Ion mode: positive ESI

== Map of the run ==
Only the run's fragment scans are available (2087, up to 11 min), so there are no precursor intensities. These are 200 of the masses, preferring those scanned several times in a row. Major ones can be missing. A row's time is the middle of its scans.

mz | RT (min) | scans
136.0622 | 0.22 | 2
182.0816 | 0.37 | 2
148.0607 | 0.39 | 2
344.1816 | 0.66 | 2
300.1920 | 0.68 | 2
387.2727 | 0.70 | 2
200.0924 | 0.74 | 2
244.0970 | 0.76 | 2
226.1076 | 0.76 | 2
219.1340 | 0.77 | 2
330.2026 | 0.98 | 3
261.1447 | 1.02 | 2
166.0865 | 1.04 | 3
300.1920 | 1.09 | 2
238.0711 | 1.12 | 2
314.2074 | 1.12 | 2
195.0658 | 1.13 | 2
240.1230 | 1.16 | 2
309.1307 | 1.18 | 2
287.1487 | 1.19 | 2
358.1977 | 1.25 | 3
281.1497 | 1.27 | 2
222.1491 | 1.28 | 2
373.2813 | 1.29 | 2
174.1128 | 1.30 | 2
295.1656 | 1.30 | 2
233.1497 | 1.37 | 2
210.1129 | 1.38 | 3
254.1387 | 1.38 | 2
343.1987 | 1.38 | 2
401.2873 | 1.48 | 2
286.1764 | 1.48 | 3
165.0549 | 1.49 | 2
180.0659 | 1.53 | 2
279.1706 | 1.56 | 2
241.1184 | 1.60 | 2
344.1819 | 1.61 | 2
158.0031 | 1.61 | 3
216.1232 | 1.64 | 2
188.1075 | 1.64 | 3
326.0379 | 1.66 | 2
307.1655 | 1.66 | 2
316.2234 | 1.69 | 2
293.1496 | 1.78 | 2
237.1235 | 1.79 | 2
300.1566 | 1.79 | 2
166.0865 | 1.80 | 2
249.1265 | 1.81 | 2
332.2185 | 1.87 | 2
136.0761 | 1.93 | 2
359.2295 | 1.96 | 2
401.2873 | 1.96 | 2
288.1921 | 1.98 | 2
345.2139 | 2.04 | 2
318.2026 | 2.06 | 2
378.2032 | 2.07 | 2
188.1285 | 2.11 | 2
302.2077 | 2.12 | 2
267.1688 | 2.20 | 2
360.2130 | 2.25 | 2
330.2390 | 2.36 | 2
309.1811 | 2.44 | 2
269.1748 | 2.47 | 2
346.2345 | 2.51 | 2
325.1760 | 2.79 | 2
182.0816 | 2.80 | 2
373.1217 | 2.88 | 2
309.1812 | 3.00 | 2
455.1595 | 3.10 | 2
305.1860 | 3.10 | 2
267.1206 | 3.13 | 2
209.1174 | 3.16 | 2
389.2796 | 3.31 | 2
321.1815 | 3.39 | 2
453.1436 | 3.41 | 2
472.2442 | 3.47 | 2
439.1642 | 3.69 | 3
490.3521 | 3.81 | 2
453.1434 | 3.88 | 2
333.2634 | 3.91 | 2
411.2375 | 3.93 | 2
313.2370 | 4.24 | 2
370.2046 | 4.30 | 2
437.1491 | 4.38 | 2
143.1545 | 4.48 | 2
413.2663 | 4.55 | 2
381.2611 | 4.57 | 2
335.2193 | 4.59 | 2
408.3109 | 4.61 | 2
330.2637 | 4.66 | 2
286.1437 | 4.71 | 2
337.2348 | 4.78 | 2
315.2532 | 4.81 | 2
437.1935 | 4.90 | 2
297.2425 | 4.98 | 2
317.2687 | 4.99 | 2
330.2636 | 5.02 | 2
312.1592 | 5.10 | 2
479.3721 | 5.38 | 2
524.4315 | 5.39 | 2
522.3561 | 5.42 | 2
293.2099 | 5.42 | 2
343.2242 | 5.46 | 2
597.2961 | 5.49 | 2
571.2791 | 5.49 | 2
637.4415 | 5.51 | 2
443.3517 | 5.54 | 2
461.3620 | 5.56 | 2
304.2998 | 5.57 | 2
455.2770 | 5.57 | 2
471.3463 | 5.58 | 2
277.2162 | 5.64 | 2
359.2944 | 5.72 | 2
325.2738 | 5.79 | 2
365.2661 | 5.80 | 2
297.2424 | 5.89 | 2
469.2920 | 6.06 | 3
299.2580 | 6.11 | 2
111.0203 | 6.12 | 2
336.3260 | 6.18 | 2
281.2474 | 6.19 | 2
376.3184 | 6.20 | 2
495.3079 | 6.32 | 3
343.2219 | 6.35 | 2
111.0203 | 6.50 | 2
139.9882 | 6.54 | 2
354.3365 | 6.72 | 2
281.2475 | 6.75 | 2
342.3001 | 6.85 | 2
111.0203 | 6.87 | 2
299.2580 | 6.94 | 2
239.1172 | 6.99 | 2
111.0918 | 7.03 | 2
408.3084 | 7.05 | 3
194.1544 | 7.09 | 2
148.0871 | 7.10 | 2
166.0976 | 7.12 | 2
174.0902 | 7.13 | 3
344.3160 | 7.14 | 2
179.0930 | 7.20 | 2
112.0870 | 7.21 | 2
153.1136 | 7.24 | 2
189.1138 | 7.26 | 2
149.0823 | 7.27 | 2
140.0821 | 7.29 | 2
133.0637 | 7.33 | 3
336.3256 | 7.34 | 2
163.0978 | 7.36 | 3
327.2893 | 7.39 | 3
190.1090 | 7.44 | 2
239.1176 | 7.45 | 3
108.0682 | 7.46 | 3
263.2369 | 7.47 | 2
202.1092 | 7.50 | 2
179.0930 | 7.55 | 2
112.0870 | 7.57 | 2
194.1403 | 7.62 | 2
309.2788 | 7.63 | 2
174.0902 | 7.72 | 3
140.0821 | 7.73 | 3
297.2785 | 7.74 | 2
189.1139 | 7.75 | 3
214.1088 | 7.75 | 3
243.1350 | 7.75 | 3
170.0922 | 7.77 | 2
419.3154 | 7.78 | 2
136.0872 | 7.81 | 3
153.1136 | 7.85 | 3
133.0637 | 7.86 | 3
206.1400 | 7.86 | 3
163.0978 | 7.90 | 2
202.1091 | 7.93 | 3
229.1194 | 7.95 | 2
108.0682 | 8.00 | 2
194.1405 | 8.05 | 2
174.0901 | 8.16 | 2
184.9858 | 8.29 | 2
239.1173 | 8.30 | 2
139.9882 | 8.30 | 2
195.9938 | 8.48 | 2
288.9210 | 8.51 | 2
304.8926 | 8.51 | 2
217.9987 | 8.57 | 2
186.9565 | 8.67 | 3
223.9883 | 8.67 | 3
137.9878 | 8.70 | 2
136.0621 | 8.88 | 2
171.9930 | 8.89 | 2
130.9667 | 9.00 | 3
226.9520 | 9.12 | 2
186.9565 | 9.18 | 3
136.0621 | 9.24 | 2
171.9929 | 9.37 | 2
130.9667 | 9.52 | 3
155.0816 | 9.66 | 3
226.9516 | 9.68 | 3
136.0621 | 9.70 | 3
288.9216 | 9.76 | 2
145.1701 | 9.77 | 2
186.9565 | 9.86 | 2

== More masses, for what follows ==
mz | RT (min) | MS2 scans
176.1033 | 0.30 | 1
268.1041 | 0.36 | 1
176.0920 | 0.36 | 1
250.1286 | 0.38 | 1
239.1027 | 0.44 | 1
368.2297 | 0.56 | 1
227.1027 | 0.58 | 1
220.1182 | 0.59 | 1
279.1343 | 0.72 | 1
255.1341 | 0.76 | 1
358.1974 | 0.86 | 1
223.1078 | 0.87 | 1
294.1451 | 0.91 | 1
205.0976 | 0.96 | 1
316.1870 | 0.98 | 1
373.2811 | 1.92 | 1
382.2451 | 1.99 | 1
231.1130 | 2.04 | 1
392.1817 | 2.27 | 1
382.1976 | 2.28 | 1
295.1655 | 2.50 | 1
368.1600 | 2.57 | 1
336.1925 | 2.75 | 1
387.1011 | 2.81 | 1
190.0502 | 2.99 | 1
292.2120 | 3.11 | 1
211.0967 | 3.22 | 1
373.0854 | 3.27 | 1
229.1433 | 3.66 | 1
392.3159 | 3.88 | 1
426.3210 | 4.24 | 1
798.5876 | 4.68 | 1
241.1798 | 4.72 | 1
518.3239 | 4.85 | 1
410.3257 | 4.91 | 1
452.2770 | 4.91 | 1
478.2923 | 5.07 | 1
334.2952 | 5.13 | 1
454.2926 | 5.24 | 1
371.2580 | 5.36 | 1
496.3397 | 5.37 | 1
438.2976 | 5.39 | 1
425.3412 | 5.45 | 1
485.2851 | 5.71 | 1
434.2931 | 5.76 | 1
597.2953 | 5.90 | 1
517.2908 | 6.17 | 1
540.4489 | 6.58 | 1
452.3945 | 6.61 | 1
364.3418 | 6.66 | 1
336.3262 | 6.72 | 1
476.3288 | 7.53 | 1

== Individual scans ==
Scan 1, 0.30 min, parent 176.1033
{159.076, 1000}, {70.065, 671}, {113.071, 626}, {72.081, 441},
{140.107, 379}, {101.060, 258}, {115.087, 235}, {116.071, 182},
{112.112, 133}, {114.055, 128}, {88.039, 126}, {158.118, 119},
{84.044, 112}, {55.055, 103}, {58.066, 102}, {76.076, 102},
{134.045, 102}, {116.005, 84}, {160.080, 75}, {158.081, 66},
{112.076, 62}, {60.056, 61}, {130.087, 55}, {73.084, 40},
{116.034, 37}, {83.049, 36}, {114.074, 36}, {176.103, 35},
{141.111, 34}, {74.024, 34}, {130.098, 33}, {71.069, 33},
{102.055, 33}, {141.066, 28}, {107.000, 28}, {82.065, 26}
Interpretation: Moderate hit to Citrulline, NC(=O)NCCCC(N)C(=O)O; C6H13N3O3 as [M+H]+. The formula is firmer than the structure.
Fragment ions:
  70.065 C4H8N+
  113.071 C5H9N2O+
  114.055 C5H8NO2+
  115.087 C5H11N2O+
  116.071 C5H10NO2+
  130.098 C5H12N3O+
  141.066 C6H9N2O2+
  159.076 C6H11N2O3+
  176.103 C6H14N3O3+ precursor

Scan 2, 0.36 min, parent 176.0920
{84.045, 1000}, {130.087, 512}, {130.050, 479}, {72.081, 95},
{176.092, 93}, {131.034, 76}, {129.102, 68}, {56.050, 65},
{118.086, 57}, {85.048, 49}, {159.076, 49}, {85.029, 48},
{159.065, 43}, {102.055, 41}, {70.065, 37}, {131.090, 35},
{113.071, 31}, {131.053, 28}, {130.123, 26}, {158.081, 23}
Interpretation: Likely Poly(gamma-ethyl L-glutamate), CCOC(=O)CCC(N)C(=O)O (C7H13NO4, [M+H]+). Class: Carboxylic acids and derivatives.
Fragment ions:
  56.050 C3H6N+
  72.081 C4H10N+
  84.045 C4H6NO+
  85.029 C4H5O2+
  102.055 C4H8NO2+ (piece *CCC(N)C(=O)O)
  118.086 C5H12NO2+
  130.050 C5H8NO3+
  130.087 C6H12NO2+
  131.034 C5H7O4+
  159.065 C7H11O4+
  176.092 C7H14NO4+ precursor
Ranked candidates for C7H13NO4 [M+H]+:
  Poly(gamma-ethyl L-glutamate), CCOC(=O)CCC(N)C(=O)O 75%
  not listed 25%

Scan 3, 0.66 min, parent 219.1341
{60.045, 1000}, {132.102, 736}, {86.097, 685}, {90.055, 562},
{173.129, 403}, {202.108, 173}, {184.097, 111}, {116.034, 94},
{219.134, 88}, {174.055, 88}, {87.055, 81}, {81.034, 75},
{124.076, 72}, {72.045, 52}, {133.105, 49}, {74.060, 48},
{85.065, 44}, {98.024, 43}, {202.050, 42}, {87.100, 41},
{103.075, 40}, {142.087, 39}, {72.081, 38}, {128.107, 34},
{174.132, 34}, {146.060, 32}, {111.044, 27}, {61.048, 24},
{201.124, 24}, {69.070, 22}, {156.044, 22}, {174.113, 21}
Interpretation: Tentative: Serylleucine (C9H18N2O4, [M+H]+), CC(C)CC(NC(=O)C(N)CO)C(=O)O, or a close isomer.
Fragment ions:
  60.045 C2H6NO+
  72.081 C4H10N+
  86.097 C5H12N+
  87.055 C3H7N2O+
  90.055 C3H8NO2+
  128.107 C7H14NO+
  132.102 C6H14NO2+
  173.129 C8H17N2O2+
  184.097 C9H14NO3+
  201.124 C9H17N2O3+
  202.108 C9H16NO4+
  219.134 C9H19N2O4+ precursor

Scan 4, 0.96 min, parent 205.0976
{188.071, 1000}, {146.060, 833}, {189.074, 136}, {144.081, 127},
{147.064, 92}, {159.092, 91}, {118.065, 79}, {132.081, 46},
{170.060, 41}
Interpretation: Tryptophan, C11H12N2O2, [M+H]+, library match (level 2). SMILES NC(Cc1c[nH]c2ccccc12)C(=O)O Could also be O=C(O)CNCc1c[nH]c2ccccc12.
Fragment ions:
  118.065 C8H8N+
  132.081 C9H10N+
  144.081 C10H10N+
  146.060 C9H8NO+
  159.092 C10H11N2+
  170.060 C11H8NO+
  188.071 C11H10NO2+

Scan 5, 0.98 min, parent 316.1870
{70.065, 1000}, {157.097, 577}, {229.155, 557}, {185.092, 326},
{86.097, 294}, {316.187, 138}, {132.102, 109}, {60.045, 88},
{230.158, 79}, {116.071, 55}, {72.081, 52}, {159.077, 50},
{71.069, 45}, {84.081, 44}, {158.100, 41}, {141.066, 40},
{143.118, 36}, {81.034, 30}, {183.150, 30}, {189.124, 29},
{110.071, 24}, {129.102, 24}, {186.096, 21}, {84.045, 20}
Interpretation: Tentatively Ser-Pro-Ile, CCC(C)C(NC(=O)C1CCCN1C(=O)C(N)CO)C(=O)O or a related isomer (C14H25N3O5, [M+H]+).
Fragment ions:
  60.045 C2H6NO+
  70.065 C4H8N+
  72.081 C4H10N+
  84.081 C5H10N+
  86.097 C5H12N+
  116.071 C5H10NO2+
  132.102 C6H14NO2+
  141.066 C6H9N2O2+
  157.097 C7H13N2O2+
  159.077 C6H11N2O3+
  185.092 C8H13N2O3+
  229.155 C11H21N2O3+
  316.187 C14H26N3O5+ precursor

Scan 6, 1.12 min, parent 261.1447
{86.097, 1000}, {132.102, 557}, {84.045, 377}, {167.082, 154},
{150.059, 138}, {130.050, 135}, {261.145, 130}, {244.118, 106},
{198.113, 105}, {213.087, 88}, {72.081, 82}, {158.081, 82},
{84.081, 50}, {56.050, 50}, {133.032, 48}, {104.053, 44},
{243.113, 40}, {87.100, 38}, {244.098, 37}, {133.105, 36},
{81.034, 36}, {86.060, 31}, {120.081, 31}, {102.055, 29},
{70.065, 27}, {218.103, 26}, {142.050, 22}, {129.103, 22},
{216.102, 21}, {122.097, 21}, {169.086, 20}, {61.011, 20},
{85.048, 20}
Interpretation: C11H20N2O5, [M+H]+: gamma-Glutamylleucine or an isomer (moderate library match). CC(C)CC(NC(=O)CCC(N)C(=O)O)C(=O)O.
Fragment ions:
  56.050 C3H6N+
  84.045 C4H6NO+
  86.060 C4H8NO+
  86.097 C5H12N+
  102.055 C4H8NO2+
  130.050 C5H8NO3+
  132.102 C6H14NO2+
  142.050 C6H8NO3+
  198.113 C10H16NO3+
  244.118 C11H18NO5+
  261.145 C11H21N2O5+ precursor

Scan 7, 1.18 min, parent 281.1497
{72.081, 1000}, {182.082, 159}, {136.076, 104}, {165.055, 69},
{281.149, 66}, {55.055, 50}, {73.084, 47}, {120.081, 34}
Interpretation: C14H20N2O4, seen as [M+H]+. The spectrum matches Val-Tyr, CC(C)C(N)C(=O)NC(Cc1ccc(O)cc1)C(=O)O (MSI level 2).
Fragment ions:
  55.055 C4H7+
  72.081 C4H10N+ valine immonium
  136.076 C8H10NO+ tyrosine immonium
  165.055 C9H9O3+ (piece *C(Cc1ccc(O)cc1)C(=O)O)
  182.082 C9H12NO3+ (piece *NC(Cc1ccc(O)cc1)C(=O)O)
  281.149 C14H21N2O4+ precursor

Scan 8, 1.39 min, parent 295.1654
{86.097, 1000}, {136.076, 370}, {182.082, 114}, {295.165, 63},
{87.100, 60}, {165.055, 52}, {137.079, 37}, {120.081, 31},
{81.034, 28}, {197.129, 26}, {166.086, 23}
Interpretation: [M+H]+ of C15H22N2O4: H-Leu-Tyr-OH, CC(C)CC(N)C(=O)NC(Cc1ccc(O)cc1)C(=O)O, or an isomer much like it. Class: Carboxylic acids and derivatives.
Fragment ions:
  86.097 C5H12N+
  136.076 C8H10NO+
  165.055 C9H9O3+
  182.082 C9H12NO3+
  295.165 C15H23N2O4+ precursor
Ranked candidates for C15H22N2O4 [M+H]+:
  H-Leu-Tyr-OH, CC(C)CC(N)C(=O)NC(Cc1ccc(O)cc1)C(=O)O 23%
  Ile-Tyr, CCC(C)C(N)C(=O)NC(Cc1ccc(O)cc1)C(=O)O 7%
  not listed 70%

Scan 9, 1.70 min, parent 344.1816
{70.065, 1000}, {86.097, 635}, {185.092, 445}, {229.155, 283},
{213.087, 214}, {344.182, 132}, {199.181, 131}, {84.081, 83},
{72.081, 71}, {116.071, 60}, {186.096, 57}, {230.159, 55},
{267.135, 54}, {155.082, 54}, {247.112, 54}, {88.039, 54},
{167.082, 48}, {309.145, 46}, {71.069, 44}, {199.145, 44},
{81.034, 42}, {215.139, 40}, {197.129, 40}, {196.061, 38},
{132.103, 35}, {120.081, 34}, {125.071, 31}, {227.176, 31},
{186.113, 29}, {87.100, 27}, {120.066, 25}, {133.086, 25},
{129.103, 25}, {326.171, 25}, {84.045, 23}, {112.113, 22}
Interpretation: Tentatively Asp-Pro-Ile, CCC(C)C(NC(=O)C1CCCN1C(=O)C(N)CC(=O)O)C(=O)O or a related isomer (C15H25N3O6, [M+H]+).
Fragment ions:
  70.065 C4H8N+
  72.081 C4H10N+
  81.034 C5H5O+
  84.081 C5H10N+
  86.097 C5H12N+
  88.039 C3H6NO2+
  116.071 C5H10NO2+
  155.082 C7H11N2O2+
  167.082 C8H11N2O2+
  185.092 C8H13N2O3+
  197.129 C10H17N2O2+
  199.145 C10H19N2O2+
  199.181 C11H23N2O+
  213.087 C9H13N2O4+
  215.139 C10H19N2O3+
  229.155 C11H21N2O3+
  267.135 C13H19N2O4+
  309.145 C15H21N2O5+
  344.182 C15H26N3O6+ precursor
Ranked candidates for C15H25N3O6 [M+H]+:
  Asp-Pro-Ile, CCC(C)C(NC(=O)C1CCCN1C(=O)C(N)CC(=O)O)C(=O)O 24%
  Asp-Pro-Leu, CC(C)CC(NC(=O)C1CCCN1C(=O)C(N)CC(=O)O)C(=O)O 16%
  not listed 60%

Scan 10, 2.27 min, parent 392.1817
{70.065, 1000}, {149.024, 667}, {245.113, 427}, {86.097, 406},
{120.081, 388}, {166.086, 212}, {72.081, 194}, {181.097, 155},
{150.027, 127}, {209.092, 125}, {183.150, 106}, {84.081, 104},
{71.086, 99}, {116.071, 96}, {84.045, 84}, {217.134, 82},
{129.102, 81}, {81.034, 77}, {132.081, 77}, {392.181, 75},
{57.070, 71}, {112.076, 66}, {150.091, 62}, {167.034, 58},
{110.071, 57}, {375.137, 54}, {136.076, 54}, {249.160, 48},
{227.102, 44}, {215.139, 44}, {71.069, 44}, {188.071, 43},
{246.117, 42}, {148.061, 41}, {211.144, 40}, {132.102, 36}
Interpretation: Tentatively Glu-Phe-Pro, NC(CCC(=O)O)C(=O)NC(Cc1ccccc1)C(=O)N1CCCC1C(=O)O or a related isomer (C19H25N3O6, [M+H]+).
Fragment ions:
  57.070 C4H9+
  70.065 C4H8N+
  71.086 C5H11+
  72.081 C4H10N+
  81.034 C5H5O+
  84.045 C4H6NO+
  84.081 C5H10N+
  86.097 C5H12N+
  110.071 C5H8N3+
  112.076 C6H10NO+
  116.071 C5H10NO2+
  120.081 C8H10N+
  129.102 C6H13N2O+
  132.081 C9H10N+
  136.076 C8H10NO+
  148.061 C5H10NO4+
  149.024 C8H5O3+
  150.091 C9H12NO+
  166.086 C9H12NO2+
  167.034 C8H7O4+
  181.097 C9H13N2O2+
  183.150 C10H19N2O+
  188.071 C11H10NO2+
  209.092 C10H13N2O3+
  215.139 C10H19N2O3+
  217.134 C13H17N2O+
  227.102 C10H15N2O4+
  245.113 C10H17N2O5+
  249.160 C14H21N2O2+
  392.181 C19H26N3O6+ precursor

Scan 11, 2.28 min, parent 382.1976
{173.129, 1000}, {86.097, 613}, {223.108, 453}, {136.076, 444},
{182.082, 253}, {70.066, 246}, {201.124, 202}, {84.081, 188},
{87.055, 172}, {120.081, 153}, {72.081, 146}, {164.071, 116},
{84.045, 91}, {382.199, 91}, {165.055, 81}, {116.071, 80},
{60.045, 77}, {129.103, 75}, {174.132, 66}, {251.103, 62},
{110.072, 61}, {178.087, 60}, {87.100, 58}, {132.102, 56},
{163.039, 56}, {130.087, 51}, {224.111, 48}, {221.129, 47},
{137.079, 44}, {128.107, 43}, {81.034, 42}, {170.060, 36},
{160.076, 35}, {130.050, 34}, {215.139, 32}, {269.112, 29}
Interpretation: Tentatively Ser-Tyr-Leu, CC(C)CC(NC(=O)C(Cc1ccc(O)cc1)NC(=O)C(N)CO)C(=O)O or a related isomer (C18H27N3O6, [M+H]+).
Fragment ions:
  60.045 C2H6NO+
  70.066 C4H8N+
  72.081 C4H10N+
  81.034 C5H5O+
  84.045 C4H6NO+
  84.081 C5H10N+
  86.097 C5H12N+
  87.055 C3H7N2O+
  110.072 C5H8N3+
  116.071 C5H10NO2+
  120.081 C8H10N+
  128.107 C7H14NO+
  129.103 C6H13N2O+
  130.087 C6H12NO2+
  132.102 C6H14NO2+
  136.076 C8H10NO+
  163.039 C9H7O3+
  164.071 C9H10NO2+
  165.055 C9H9O3+
  173.129 C8H17N2O2+
  178.087 C10H12NO2+
  182.082 C9H12NO3+
  201.124 C9H17N2O3+
  221.129 C12H17N2O2+
  223.108 C11H15N2O3+
  251.103 C12H15N2O4+
  382.199 C18H28N3O6+ precursor

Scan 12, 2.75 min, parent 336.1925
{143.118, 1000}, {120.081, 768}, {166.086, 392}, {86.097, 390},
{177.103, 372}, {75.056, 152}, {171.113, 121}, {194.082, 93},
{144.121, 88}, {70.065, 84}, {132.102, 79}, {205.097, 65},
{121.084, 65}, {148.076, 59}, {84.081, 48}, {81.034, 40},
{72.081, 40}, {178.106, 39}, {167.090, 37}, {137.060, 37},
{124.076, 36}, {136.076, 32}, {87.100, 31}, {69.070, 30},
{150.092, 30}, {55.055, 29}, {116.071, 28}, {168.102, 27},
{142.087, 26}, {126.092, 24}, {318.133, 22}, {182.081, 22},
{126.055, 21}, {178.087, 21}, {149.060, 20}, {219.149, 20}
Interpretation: Tentatively Gly-Leu-Phe, CC(C)CC(NC(=O)CN)C(=O)NC(Cc1ccccc1)C(=O)O or a related isomer (C17H25N3O4, [M+H]+).
Fragment ions:
  70.065 C4H8N+
  75.056 C2H7N2O+
  81.034 C5H5O+
  84.081 C5H10N+
  86.097 C5H12N+
  120.081 C8H10N+
  132.102 C6H14NO2+
  143.118 C7H15N2O+
  148.076 C9H10NO+
  166.086 C9H12NO2+
  171.113 C8H15N2O2+
  177.103 C10H13N2O+
  194.082 C10H12NO3+
  205.097 C11H13N2O2+
Ranked candidates for C17H25N3O4 [M+H]+:
  Gly-Leu-Phe, CC(C)CC(NC(=O)CN)C(=O)NC(Cc1ccccc1)C(=O)O 29%
  Gly-Phe-Leu, CC(C)CC(NC(=O)C(Cc1ccccc1)NC(=O)CN)C(=O)O 5%
  Gly-Phe-Ile, CCC(C)C(NC(=O)C(Cc1ccccc1)NC(=O)CN)C(=O)O 5%
  Gly-Ile-Phe, CCC(C)C(NC(=O)CN)C(=O)NC(Cc1ccccc1)C(=O)O 5%
  not listed 56%

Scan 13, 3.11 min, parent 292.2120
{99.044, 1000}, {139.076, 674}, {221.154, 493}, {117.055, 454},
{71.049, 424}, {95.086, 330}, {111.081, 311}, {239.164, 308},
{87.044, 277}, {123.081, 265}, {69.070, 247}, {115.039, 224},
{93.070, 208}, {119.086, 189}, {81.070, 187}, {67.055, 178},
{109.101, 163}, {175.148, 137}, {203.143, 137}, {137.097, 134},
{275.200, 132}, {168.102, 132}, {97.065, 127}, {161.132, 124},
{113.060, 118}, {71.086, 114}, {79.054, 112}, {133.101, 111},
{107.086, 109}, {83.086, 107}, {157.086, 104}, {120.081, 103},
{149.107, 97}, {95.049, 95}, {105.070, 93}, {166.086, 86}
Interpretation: Tentatively the lipid FA 14:1;O3 (C14H26O5, [M+NH4]+).
Fragment ions:
  67.055 C5H7+
  69.070 C5H9+
  71.049 C4H7O+
  71.086 C5H11+
  79.054 C6H7+
  81.070 C6H9+
  83.086 C6H11+
  87.044 C4H7O2+
  93.070 C7H9+
  95.049 C6H7O+
  95.086 C7H11+
  97.065 C6H9O+
  99.044 C5H7O2+
  105.070 C8H9+
  107.086 C8H11+
  109.101 C8H13+
  111.081 C7H11O+
  113.060 C6H9O2+
  115.039 C5H7O3+
  117.055 C5H9O3+
  119.086 C9H11+
  123.081 C8H11O+
  133.101 C10H13+
  137.097 C9H13O+
  139.076 C8H11O2+
  157.086 C8H13O3+
  161.132 C12H17+
  175.148 C13H19+
  203.143 C14H19O+
  221.154 C14H21O2+
  239.164 C14H23O3+

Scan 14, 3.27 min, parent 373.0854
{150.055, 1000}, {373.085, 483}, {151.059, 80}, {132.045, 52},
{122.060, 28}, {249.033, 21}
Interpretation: Likely O=C1NC(=O)C(Cc2ccc(OCCc3ccc(C(=O)O)cn3)cc2)S1 (C18H16N2O5S, [M+H]+).
Fragment ions:
  132.045 C8H6NO+
  150.055 C8H8NO2+ (piece *CCc1ccc(C(=O)O)cn1)
  373.085 C18H17N2O5S+ precursor
Ranked candidates for C18H16N2O5S [M+H]+:
  O=C1NC(=O)C(Cc2ccc(OCCc3ccc(C(=O)O)cn3)cc2)S1 76%
  not listed 24%

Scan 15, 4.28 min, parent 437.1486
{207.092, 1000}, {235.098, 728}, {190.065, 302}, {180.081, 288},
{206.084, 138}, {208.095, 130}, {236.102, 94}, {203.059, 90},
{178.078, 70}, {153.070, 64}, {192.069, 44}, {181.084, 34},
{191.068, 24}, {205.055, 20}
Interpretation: Putatively Losartan carboxylic acid (C22H21ClN6O2, [M+H]+): CCCCc1nc(Cl)c(C(=O)O)n1Cc1ccc(-c2ccccc2-c2nn[nH]n2)cc1.
Fragment ions:
  153.070 C12H9+
  180.081 C13H10N+
  190.065 C14H8N+
  203.059 C8H12ClN2O2+ (piece *n1c(CCCC)nc(Cl)c1C(=O)O)
  206.084 C14H10N2+•
  207.092 C14H11N2+
  235.098 C14H11N4+ (piece *Cc1ccc(-c2ccccc2-c2nn[nH]n2)cc1)

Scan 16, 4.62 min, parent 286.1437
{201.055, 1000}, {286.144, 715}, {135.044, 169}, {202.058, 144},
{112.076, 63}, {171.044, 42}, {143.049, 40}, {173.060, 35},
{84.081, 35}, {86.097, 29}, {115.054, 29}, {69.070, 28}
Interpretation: [M+H]+, C17H19NO3, O=C(C=CC=Cc1ccc2c(c1)OCO2)N1CCCCC1, Piperine [level 2].
Fragment ions:
  84.081 C5H10N+ tetrahydropyridinium (piperidine type)
  86.097 C5H12N+ (piece *N1CCCCC1)
  112.076 C6H10NO+ (piece *C(=O)N1CCCCC1)
  115.054 C9H7+
  135.044 C8H7O2+
  143.049 C10H7O+
  171.044 C11H7O2+
  173.060 C11H9O2+ (piece *C=CC=Cc1ccc2c(c1)OCO2)
  201.055 C12H9O3+ (piece *C(=O)C=CC=Cc1ccc2c(c1)OCO2)
  286.144 C17H20NO3+ precursor

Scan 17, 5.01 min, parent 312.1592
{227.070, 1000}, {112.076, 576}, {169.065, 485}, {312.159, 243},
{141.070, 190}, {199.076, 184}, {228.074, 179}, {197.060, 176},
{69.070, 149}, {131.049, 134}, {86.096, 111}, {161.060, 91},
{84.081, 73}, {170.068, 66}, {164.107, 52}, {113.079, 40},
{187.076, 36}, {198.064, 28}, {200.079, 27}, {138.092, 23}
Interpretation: Likely Piperettine, O=C(C=CC=CC=Cc1ccc2c(c1)OCO2)N1CCCCC1 (C19H21NO3, [M+H]+).
Fragment ions:
  69.070 C5H9+
  84.081 C5H10N+ tetrahydropyridinium (piperidine type)
  86.096 C5H12N+ (piece *N1CCCCC1)
  112.076 C6H10NO+ (piece *C(=O)N1CCCCC1)
  131.049 C9H7O+
  141.070 C11H9+
  161.060 C10H9O2+
  164.107 C10H14NO+ (piece *C=CC=CC(=O)N1CCCCC1)
  169.065 C12H9O+
  197.060 C13H9O2+
  199.076 C13H11O2+ (piece *C=CC=CC=Cc1ccc2c(c1)OCO2)
  227.070 C14H11O3+ (piece *C(=O)C=CC=CC=Cc1ccc2c(c1)OCO2)
  312.159 C19H22NO3+ precursor
Ranked candidates for C19H21NO3 [M+H]+:
  Piperettine, O=C(C=CC=CC=Cc1ccc2c(c1)OCO2)N1CCCCC1 72%
  not listed 28%

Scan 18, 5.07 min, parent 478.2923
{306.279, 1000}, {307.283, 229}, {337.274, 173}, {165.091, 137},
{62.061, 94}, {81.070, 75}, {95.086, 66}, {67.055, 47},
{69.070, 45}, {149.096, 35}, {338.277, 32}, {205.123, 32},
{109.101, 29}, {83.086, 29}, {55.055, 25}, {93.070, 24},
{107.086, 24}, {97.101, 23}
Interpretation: Tentatively the lipid LPE 18:2 (C23H44NO7P, [M+H]+).
Fragment ions:
  62.061 C2H8NO+
  67.055 C5H7+
  69.070 C5H9+
  81.070 C6H9+
  95.086 C7H11+
  165.091 C10H13O2+
  306.279 C20H36NO+
  337.274 C21H37O3+

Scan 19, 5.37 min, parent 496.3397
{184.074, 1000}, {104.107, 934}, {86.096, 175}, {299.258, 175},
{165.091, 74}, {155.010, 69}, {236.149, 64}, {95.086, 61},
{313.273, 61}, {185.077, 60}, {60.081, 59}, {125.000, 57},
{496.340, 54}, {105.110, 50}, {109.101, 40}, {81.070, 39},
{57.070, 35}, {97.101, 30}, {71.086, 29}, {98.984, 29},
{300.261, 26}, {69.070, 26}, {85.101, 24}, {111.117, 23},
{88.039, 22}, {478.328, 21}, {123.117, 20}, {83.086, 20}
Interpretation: lysophosphatidylcholine; LPC 16:0; C24H50NO7P; [M+H]+.
Fragment ions:
  60.081 C3H10N+
  86.096 C5H12N+
  95.086 C7H11+
  104.107 C5H14NO+
  125.000 C2H6O4P+
  155.010 C3H8O5P+
  165.091 C10H13O2+
  184.074 C5H15NO4P+
  299.258 C18H35O3+
  313.273 C19H37O3+
  496.340 C24H51NO7P+ precursor

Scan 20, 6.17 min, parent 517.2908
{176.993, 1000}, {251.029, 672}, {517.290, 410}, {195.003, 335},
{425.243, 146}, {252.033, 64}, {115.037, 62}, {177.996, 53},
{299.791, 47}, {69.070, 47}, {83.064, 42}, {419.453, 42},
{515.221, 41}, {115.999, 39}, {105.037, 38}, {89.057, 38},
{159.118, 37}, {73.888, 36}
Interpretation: Tentatively the lipid LPG O-18:2 (C24H47O8P, [M+Na]+).
Fragment ions:
  69.070 C5H9+
  115.037 C3H8NaO3+
  176.993 C3H7NaO5P+
  195.003 C3H9NaO6P+
  251.029 C6H13NaO7P+
  425.243 C21H39NaO5P+
  517.290 C24H47NaO8P+ precursor

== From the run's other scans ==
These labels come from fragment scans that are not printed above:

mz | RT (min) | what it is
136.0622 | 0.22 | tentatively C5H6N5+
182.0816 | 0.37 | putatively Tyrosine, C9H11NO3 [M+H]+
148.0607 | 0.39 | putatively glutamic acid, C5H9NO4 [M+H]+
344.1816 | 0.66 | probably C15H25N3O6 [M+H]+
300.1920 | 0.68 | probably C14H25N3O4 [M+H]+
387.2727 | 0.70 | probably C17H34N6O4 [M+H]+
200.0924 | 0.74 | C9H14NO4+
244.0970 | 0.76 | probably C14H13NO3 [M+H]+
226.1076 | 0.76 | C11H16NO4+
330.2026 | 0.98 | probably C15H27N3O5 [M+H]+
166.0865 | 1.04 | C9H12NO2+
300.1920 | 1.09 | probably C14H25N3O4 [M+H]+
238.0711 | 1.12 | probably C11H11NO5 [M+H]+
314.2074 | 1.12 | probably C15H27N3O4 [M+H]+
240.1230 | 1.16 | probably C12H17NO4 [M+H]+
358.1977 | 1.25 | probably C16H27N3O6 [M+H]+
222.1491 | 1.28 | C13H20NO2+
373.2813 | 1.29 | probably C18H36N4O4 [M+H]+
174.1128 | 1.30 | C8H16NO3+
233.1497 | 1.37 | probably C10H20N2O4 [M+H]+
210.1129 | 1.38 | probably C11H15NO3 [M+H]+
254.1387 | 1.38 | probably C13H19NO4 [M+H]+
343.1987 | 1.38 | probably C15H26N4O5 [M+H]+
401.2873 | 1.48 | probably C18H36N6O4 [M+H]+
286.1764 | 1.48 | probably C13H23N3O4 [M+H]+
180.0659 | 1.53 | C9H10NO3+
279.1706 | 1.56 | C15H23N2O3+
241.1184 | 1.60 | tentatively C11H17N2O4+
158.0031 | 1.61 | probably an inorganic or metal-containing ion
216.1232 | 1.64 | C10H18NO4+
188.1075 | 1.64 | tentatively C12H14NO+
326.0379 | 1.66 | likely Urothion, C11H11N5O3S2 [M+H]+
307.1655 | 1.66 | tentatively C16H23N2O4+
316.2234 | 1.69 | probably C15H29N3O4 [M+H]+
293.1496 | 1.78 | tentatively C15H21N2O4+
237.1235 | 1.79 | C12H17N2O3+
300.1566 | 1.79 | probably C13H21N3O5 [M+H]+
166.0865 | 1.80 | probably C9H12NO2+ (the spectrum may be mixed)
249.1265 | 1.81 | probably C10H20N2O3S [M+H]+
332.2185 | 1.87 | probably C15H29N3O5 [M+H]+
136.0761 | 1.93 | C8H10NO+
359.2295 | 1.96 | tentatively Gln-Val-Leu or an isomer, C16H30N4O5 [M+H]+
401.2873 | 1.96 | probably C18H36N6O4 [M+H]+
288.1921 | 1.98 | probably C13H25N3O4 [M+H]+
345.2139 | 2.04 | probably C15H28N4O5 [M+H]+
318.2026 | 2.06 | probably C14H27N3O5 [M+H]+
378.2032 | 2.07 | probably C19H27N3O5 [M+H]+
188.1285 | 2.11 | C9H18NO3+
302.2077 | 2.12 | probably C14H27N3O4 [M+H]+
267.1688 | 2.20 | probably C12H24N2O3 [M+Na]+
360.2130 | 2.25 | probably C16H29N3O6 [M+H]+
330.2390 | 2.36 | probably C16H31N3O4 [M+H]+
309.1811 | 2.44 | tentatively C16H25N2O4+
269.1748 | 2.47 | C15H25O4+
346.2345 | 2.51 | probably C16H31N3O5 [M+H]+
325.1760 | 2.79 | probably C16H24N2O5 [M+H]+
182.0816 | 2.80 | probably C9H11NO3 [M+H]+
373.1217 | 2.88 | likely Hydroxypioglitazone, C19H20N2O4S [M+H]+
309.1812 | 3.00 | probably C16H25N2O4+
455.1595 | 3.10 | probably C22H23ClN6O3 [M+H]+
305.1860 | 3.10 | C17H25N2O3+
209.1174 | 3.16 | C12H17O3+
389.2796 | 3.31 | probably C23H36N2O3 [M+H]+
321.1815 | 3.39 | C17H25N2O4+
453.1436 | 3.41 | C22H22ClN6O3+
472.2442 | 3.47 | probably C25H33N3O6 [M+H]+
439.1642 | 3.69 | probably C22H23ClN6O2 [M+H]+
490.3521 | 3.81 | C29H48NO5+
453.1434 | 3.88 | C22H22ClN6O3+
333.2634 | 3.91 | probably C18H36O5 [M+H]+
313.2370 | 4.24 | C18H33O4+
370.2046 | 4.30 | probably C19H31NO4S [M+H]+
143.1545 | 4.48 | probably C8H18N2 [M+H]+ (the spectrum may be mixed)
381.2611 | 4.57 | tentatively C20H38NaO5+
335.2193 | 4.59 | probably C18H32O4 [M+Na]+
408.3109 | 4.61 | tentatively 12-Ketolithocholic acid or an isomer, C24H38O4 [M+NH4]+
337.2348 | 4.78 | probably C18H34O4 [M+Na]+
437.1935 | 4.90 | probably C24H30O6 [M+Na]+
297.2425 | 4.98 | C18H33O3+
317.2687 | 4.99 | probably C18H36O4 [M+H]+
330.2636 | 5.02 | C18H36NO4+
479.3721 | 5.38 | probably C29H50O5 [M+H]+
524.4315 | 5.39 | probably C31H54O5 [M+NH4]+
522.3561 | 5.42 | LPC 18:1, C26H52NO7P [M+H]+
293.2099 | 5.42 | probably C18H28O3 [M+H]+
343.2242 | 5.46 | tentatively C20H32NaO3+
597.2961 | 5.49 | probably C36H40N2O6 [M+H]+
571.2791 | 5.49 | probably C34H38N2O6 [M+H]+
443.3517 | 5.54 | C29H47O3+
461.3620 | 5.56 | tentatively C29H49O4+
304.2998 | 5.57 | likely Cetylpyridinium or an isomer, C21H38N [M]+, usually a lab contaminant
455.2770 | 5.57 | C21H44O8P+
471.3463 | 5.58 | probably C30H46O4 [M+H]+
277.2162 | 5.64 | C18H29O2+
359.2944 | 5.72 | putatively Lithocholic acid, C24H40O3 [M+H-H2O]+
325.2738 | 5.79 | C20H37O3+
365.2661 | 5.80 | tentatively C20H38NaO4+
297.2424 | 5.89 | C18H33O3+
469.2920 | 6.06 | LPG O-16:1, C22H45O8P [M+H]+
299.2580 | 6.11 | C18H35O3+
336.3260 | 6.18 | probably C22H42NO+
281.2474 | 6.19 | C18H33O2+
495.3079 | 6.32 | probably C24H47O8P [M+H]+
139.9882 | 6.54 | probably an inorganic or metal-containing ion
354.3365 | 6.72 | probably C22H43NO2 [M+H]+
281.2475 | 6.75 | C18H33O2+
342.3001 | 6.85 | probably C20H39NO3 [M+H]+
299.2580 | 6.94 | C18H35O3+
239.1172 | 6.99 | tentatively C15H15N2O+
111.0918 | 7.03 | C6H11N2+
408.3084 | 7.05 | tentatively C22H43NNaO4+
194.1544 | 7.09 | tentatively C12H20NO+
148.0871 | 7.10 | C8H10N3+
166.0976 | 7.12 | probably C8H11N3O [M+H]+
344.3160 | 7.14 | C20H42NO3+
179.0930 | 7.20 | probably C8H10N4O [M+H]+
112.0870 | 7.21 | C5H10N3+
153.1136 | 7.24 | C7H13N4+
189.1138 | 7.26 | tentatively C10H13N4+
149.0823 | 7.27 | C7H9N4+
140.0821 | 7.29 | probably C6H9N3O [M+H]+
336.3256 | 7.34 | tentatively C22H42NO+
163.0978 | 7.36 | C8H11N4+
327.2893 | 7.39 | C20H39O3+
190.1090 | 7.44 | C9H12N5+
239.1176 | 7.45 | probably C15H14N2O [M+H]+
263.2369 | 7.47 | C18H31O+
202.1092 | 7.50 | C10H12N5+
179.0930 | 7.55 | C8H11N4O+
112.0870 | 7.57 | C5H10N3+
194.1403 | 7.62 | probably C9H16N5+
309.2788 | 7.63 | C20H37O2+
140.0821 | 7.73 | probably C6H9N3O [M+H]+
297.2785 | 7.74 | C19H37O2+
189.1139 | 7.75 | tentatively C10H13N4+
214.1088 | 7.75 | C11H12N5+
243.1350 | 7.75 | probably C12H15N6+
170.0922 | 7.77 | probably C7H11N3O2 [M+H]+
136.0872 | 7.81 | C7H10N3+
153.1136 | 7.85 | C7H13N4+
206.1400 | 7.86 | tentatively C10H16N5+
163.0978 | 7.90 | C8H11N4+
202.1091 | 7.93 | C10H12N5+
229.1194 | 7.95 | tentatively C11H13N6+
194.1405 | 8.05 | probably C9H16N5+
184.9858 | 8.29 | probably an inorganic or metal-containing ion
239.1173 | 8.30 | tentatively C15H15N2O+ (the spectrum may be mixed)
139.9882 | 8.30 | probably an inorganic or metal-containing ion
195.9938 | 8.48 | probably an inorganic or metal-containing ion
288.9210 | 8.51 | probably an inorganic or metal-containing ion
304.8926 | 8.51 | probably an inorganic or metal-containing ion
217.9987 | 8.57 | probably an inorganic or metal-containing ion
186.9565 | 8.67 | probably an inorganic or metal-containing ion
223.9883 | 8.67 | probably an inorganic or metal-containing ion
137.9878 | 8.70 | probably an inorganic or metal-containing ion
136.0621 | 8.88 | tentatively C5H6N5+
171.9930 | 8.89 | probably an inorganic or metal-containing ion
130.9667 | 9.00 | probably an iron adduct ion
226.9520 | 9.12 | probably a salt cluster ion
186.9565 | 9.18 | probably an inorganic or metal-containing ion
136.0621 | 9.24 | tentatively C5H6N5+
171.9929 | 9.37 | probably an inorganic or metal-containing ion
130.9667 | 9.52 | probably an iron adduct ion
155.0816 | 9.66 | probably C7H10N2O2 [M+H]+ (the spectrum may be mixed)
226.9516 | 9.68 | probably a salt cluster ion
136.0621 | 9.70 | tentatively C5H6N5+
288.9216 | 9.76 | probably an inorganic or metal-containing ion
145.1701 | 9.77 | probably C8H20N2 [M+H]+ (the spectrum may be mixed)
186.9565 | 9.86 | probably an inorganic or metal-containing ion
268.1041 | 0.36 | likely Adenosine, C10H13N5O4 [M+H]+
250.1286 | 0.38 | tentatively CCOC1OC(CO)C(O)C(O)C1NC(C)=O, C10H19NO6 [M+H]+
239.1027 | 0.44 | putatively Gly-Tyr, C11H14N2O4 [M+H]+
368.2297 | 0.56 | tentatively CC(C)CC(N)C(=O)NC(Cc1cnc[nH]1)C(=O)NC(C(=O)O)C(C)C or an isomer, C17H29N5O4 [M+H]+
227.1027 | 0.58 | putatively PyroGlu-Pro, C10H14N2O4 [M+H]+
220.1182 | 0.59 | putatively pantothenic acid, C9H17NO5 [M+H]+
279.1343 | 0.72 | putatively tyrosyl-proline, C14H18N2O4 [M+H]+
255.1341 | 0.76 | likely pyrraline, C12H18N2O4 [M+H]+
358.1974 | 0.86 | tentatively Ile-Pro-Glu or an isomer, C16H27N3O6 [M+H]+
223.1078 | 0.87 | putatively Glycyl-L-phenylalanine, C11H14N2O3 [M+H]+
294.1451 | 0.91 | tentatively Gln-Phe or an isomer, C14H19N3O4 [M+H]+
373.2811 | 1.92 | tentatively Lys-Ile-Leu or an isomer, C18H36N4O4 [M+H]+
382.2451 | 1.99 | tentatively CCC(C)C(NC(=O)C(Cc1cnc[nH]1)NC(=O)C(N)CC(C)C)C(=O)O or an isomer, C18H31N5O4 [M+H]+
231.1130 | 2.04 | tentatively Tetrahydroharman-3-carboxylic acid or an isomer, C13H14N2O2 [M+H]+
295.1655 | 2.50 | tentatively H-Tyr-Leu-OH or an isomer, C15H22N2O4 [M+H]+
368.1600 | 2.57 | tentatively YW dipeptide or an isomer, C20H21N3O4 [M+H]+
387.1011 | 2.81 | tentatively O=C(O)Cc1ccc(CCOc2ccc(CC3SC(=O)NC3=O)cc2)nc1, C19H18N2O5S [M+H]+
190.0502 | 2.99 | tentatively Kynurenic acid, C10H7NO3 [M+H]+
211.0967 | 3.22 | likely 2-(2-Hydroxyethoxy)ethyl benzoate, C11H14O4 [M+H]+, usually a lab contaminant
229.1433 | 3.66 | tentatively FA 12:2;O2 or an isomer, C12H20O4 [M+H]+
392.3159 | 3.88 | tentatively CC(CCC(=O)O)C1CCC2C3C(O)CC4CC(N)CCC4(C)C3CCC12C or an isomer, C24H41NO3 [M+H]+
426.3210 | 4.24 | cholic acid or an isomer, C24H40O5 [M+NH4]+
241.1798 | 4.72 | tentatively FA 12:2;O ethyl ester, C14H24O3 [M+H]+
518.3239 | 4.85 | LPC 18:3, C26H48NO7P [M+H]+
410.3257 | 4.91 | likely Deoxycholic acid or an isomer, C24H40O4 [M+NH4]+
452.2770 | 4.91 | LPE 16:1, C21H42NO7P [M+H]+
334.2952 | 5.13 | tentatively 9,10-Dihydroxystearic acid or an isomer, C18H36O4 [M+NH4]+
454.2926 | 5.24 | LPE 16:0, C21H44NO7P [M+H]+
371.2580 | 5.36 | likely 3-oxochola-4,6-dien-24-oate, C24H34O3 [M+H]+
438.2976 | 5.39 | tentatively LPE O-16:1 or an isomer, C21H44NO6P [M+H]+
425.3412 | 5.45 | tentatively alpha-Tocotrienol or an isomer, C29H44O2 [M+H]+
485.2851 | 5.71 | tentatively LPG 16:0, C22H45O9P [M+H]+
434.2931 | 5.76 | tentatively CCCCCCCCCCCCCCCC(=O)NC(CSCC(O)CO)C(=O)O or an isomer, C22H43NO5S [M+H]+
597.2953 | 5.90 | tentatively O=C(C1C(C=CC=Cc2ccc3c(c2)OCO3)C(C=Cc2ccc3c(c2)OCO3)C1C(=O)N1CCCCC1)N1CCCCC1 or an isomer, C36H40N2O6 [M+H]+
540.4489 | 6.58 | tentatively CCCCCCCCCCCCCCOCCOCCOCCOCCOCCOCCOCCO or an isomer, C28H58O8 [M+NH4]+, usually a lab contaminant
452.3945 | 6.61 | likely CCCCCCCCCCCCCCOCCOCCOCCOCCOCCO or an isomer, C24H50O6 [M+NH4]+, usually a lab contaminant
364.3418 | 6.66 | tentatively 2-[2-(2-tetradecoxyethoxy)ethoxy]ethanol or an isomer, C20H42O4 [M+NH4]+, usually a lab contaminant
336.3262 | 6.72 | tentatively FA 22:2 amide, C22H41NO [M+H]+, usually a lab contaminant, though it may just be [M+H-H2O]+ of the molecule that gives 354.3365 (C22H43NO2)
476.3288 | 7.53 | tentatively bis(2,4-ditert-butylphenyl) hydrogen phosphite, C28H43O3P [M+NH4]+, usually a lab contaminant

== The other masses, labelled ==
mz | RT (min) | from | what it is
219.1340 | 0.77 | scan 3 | tentatively Serylleucine or an isomer, C9H18N2O4 [M+H]+
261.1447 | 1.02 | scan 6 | tentatively gamma-Glutamylleucine or an isomer, C11H20N2O5 [M+H]+
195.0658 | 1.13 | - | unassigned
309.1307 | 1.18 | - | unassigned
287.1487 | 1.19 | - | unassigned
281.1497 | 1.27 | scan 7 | putatively Val-Tyr, C14H20N2O4 [M+H]+
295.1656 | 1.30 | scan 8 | H-Leu-Tyr-OH or an isomer, C15H22N2O4 [M+H]+
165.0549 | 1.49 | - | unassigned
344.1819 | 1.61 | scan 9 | tentatively Asp-Pro-Ile or an isomer, C15H25N3O6 [M+H]+
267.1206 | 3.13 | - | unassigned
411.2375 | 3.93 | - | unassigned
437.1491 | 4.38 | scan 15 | putatively Losartan carboxylic acid, C22H21ClN6O2 [M+H]+
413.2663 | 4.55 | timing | probably [M+Na]+ of the molecule that gives 408.3109 (tentatively 12-Ketolithocholic acid or an isomer)
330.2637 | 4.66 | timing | probably [M+NH4]+ of the molecule that gives 335.2193 (C18H32O4)
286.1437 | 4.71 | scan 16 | putatively Piperine, C17H19NO3 [M+H]+
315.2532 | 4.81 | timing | probably [M+H]+ of the molecule that gives 337.2348 (C18H34O4)
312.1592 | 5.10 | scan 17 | likely Piperettine, C19H21NO3 [M+H]+
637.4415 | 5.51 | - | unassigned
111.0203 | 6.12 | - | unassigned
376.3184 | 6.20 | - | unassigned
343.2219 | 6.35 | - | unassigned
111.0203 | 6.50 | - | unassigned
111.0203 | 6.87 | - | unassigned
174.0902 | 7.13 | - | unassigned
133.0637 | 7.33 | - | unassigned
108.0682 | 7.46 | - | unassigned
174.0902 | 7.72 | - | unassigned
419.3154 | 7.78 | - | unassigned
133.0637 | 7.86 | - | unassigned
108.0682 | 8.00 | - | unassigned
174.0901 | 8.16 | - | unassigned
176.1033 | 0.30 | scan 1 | tentatively Citrulline or an isomer, C6H13N3O3 [M+H]+
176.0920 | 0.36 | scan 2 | likely Poly(gamma-ethyl L-glutamate), C7H13NO4 [M+H]+
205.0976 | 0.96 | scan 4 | putatively Tryptophan or an isomer, C11H12N2O2 [M+H]+
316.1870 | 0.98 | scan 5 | tentatively Ser-Pro-Ile or an isomer, C14H25N3O5 [M+H]+
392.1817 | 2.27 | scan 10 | tentatively Glu-Phe-Pro or an isomer, C19H25N3O6 [M+H]+
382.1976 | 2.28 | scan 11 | tentatively Ser-Tyr-Leu or an isomer, C18H27N3O6 [M+H]+
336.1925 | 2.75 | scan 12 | tentatively Gly-Leu-Phe or an isomer, C17H25N3O4 [M+H]+
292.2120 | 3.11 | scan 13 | tentatively FA 14:1;O3, C14H26O5 [M+NH4]+
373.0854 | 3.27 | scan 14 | likely O=C1NC(=O)C(Cc2ccc(OCCc3ccc(C(=O)O)cn3)cc2)S1, C18H16N2O5S [M+H]+
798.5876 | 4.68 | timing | probably [2M+NH4]+ of the molecule that gives 408.3109 (tentatively 12-Ketolithocholic acid or an isomer)
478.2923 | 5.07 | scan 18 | tentatively LPE 18:2, C23H44NO7P [M+H]+
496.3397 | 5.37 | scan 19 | LPC 16:0, C24H50NO7P [M+H]+
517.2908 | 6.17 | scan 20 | tentatively LPG O-18:2, C24H47O8P [M+Na]+

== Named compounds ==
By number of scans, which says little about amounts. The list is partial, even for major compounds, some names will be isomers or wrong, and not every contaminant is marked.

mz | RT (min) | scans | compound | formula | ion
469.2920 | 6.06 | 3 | LPG O-16:1 | C22H45O8P | [M+H]+
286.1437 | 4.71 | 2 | putatively Piperine | C17H19NO3 | [M+H]+
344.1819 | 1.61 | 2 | tentatively Asp-Pro-Ile or an isomer | C15H25N3O6 | [M+H]+
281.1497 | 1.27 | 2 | putatively Val-Tyr | C14H20N2O4 | [M+H]+
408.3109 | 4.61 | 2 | tentatively 12-Ketolithocholic acid or an isomer | C24H38O4 | [M+NH4]+
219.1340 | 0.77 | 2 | tentatively Serylleucine or an isomer | C9H18N2O4 | [M+H]+
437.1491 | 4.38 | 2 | putatively Losartan carboxylic acid | C22H21ClN6O2 | [M+H]+
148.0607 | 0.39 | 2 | putatively glutamic acid | C5H9NO4 | [M+H]+
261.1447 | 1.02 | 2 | tentatively gamma-Glutamylleucine or an isomer | C11H20N2O5 | [M+H]+
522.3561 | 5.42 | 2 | LPC 18:1 | C26H52NO7P | [M+H]+
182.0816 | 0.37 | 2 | putatively Tyrosine | C9H11NO3 | [M+H]+
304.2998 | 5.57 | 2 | likely Cetylpyridinium or an isomer, usually a lab contaminant | C21H38N | [M]+
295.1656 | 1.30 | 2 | H-Leu-Tyr-OH or an isomer | C15H22N2O4 | [M+H]+
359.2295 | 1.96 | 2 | tentatively Gln-Val-Leu or an isomer | C16H30N4O5 | [M+H]+
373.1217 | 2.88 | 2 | likely Hydroxypioglitazone | C19H20N2O4S | [M+H]+
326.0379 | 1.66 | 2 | likely Urothion | C11H11N5O3S2 | [M+H]+
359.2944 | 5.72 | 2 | putatively Lithocholic acid | C24H40O3 | [M+H-H2O]+
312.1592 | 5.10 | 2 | likely Piperettine | C19H21NO3 | [M+H]+
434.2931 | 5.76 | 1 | tentatively CCCCCCCCCCCCCCCC(=O)NC(CSCC(O)CO)C(=O)O or an isomer | C22H43NO5S | [M+H]+
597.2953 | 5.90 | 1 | tentatively O=C(C1C(C=CC=Cc2ccc3c(c2)OCO3)C(C=Cc2ccc3c(c2)OCO3)C1C(=O)N1CCCCC1)N1CCCCC1 or an isomer | C36H40N2O6 | [M+H]+
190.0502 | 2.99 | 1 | tentatively Kynurenic acid | C10H7NO3 | [M+H]+
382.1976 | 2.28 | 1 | tentatively Ser-Tyr-Leu or an isomer | C18H27N3O6 | [M+H]+
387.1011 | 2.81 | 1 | tentatively O=C(O)Cc1ccc(CCOc2ccc(CC3SC(=O)NC3=O)cc2)nc1 | C19H18N2O5S | [M+H]+
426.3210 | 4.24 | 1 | cholic acid or an isomer | C24H40O5 | [M+NH4]+
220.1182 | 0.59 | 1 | putatively pantothenic acid | C9H17NO5 | [M+H]+
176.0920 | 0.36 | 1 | likely Poly(gamma-ethyl L-glutamate) | C7H13NO4 | [M+H]+
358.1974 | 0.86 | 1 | tentatively Ile-Pro-Glu or an isomer | C16H27N3O6 | [M+H]+
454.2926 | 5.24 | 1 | LPE 16:0 | C21H44NO7P | [M+H]+
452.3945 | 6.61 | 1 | likely CCCCCCCCCCCCCCOCCOCCOCCOCCOCCO or an isomer, usually a lab contaminant | C24H50O6 | [M+NH4]+
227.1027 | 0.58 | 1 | putatively PyroGlu-Pro | C10H14N2O4 | [M+H]+
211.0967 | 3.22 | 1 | likely 2-(2-Hydroxyethoxy)ethyl benzoate, usually a lab contaminant | C11H14O4 | [M+H]+
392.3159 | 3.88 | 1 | tentatively CC(CCC(=O)O)C1CCC2C3C(O)CC4CC(N)CCC4(C)C3CCC12C or an isomer | C24H41NO3 | [M+H]+
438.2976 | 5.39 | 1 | tentatively LPE O-16:1 or an isomer | C21H44NO6P | [M+H]+
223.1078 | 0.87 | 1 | putatively Glycyl-L-phenylalanine | C11H14N2O3 | [M+H]+
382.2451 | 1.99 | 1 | tentatively CCC(C)C(NC(=O)C(Cc1cnc[nH]1)NC(=O)C(N)CC(C)C)C(=O)O or an isomer | C18H31N5O4 | [M+H]+
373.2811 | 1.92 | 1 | tentatively Lys-Ile-Leu or an isomer | C18H36N4O4 | [M+H]+
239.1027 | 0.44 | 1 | putatively Gly-Tyr | C11H14N2O4 | [M+H]+
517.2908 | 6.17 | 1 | tentatively LPG O-18:2 | C24H47O8P | [M+Na]+
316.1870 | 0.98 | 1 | tentatively Ser-Pro-Ile or an isomer | C14H25N3O5 | [M+H]+
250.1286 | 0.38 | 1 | tentatively CCOC1OC(CO)C(O)C(O)C1NC(C)=O | C10H19NO6 | [M+H]+
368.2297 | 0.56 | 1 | tentatively CC(C)CC(N)C(=O)NC(Cc1cnc[nH]1)C(=O)NC(C(=O)O)C(C)C or an isomer | C17H29N5O4 | [M+H]+
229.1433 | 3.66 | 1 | tentatively FA 12:2;O2 or an isomer | C12H20O4 | [M+H]+
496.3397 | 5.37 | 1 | LPC 16:0 | C24H50NO7P | [M+H]+
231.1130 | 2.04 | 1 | tentatively Tetrahydroharman-3-carboxylic acid or an isomer | C13H14N2O2 | [M+H]+
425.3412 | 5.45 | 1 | tentatively alpha-Tocotrienol or an isomer | C29H44O2 | [M+H]+
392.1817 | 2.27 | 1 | tentatively Glu-Phe-Pro or an isomer | C19H25N3O6 | [M+H]+
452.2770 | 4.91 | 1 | LPE 16:1 | C21H42NO7P | [M+H]+
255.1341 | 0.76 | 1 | likely pyrraline | C12H18N2O4 | [M+H]+
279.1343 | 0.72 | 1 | putatively tyrosyl-proline | C14H18N2O4 | [M+H]+
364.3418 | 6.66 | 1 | tentatively 2-[2-(2-tetradecoxyethoxy)ethoxy]ethanol or an isomer, usually a lab contaminant | C20H42O4 | [M+NH4]+
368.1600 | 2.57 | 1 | tentatively YW dipeptide or an isomer | C20H21N3O4 | [M+H]+
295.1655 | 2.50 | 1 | tentatively H-Tyr-Leu-OH or an isomer | C15H22N2O4 | [M+H]+
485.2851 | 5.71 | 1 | tentatively LPG 16:0 | C22H45O9P | [M+H]+
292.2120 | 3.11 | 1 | tentatively FA 14:1;O3 | C14H26O5 | [M+NH4]+
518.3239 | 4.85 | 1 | LPC 18:3 | C26H48NO7P | [M+H]+
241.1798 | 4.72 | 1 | tentatively FA 12:2;O ethyl ester | C14H24O3 | [M+H]+
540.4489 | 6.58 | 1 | tentatively CCCCCCCCCCCCCCOCCOCCOCCOCCOCCOCCOCCO or an isomer, usually a lab contaminant | C28H58O8 | [M+NH4]+
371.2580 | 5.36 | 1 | likely 3-oxochola-4,6-dien-24-oate | C24H34O3 | [M+H]+
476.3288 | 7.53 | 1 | tentatively bis(2,4-ditert-butylphenyl) hydrogen phosphite, usually a lab contaminant | C28H43O3P | [M+NH4]+
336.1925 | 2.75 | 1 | tentatively Gly-Leu-Phe or an isomer | C17H25N3O4 | [M+H]+
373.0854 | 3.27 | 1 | likely O=C1NC(=O)C(Cc2ccc(OCCc3ccc(C(=O)O)cn3)cc2)S1 | C18H16N2O5S | [M+H]+
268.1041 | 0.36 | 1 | likely Adenosine | C10H13N5O4 | [M+H]+
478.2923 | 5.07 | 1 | tentatively LPE 18:2 | C23H44NO7P | [M+H]+
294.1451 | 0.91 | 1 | tentatively Gln-Phe or an isomer | C14H19N3O4 | [M+H]+
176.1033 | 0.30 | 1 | tentatively Citrulline or an isomer | C6H13N3O3 | [M+H]+
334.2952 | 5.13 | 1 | tentatively 9,10-Dihydroxystearic acid or an isomer | C18H36O4 | [M+NH4]+
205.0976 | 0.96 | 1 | putatively Tryptophan or an isomer | C11H12N2O2 | [M+H]+
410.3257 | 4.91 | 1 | likely Deoxycholic acid or an isomer | C24H40O4 | [M+NH4]+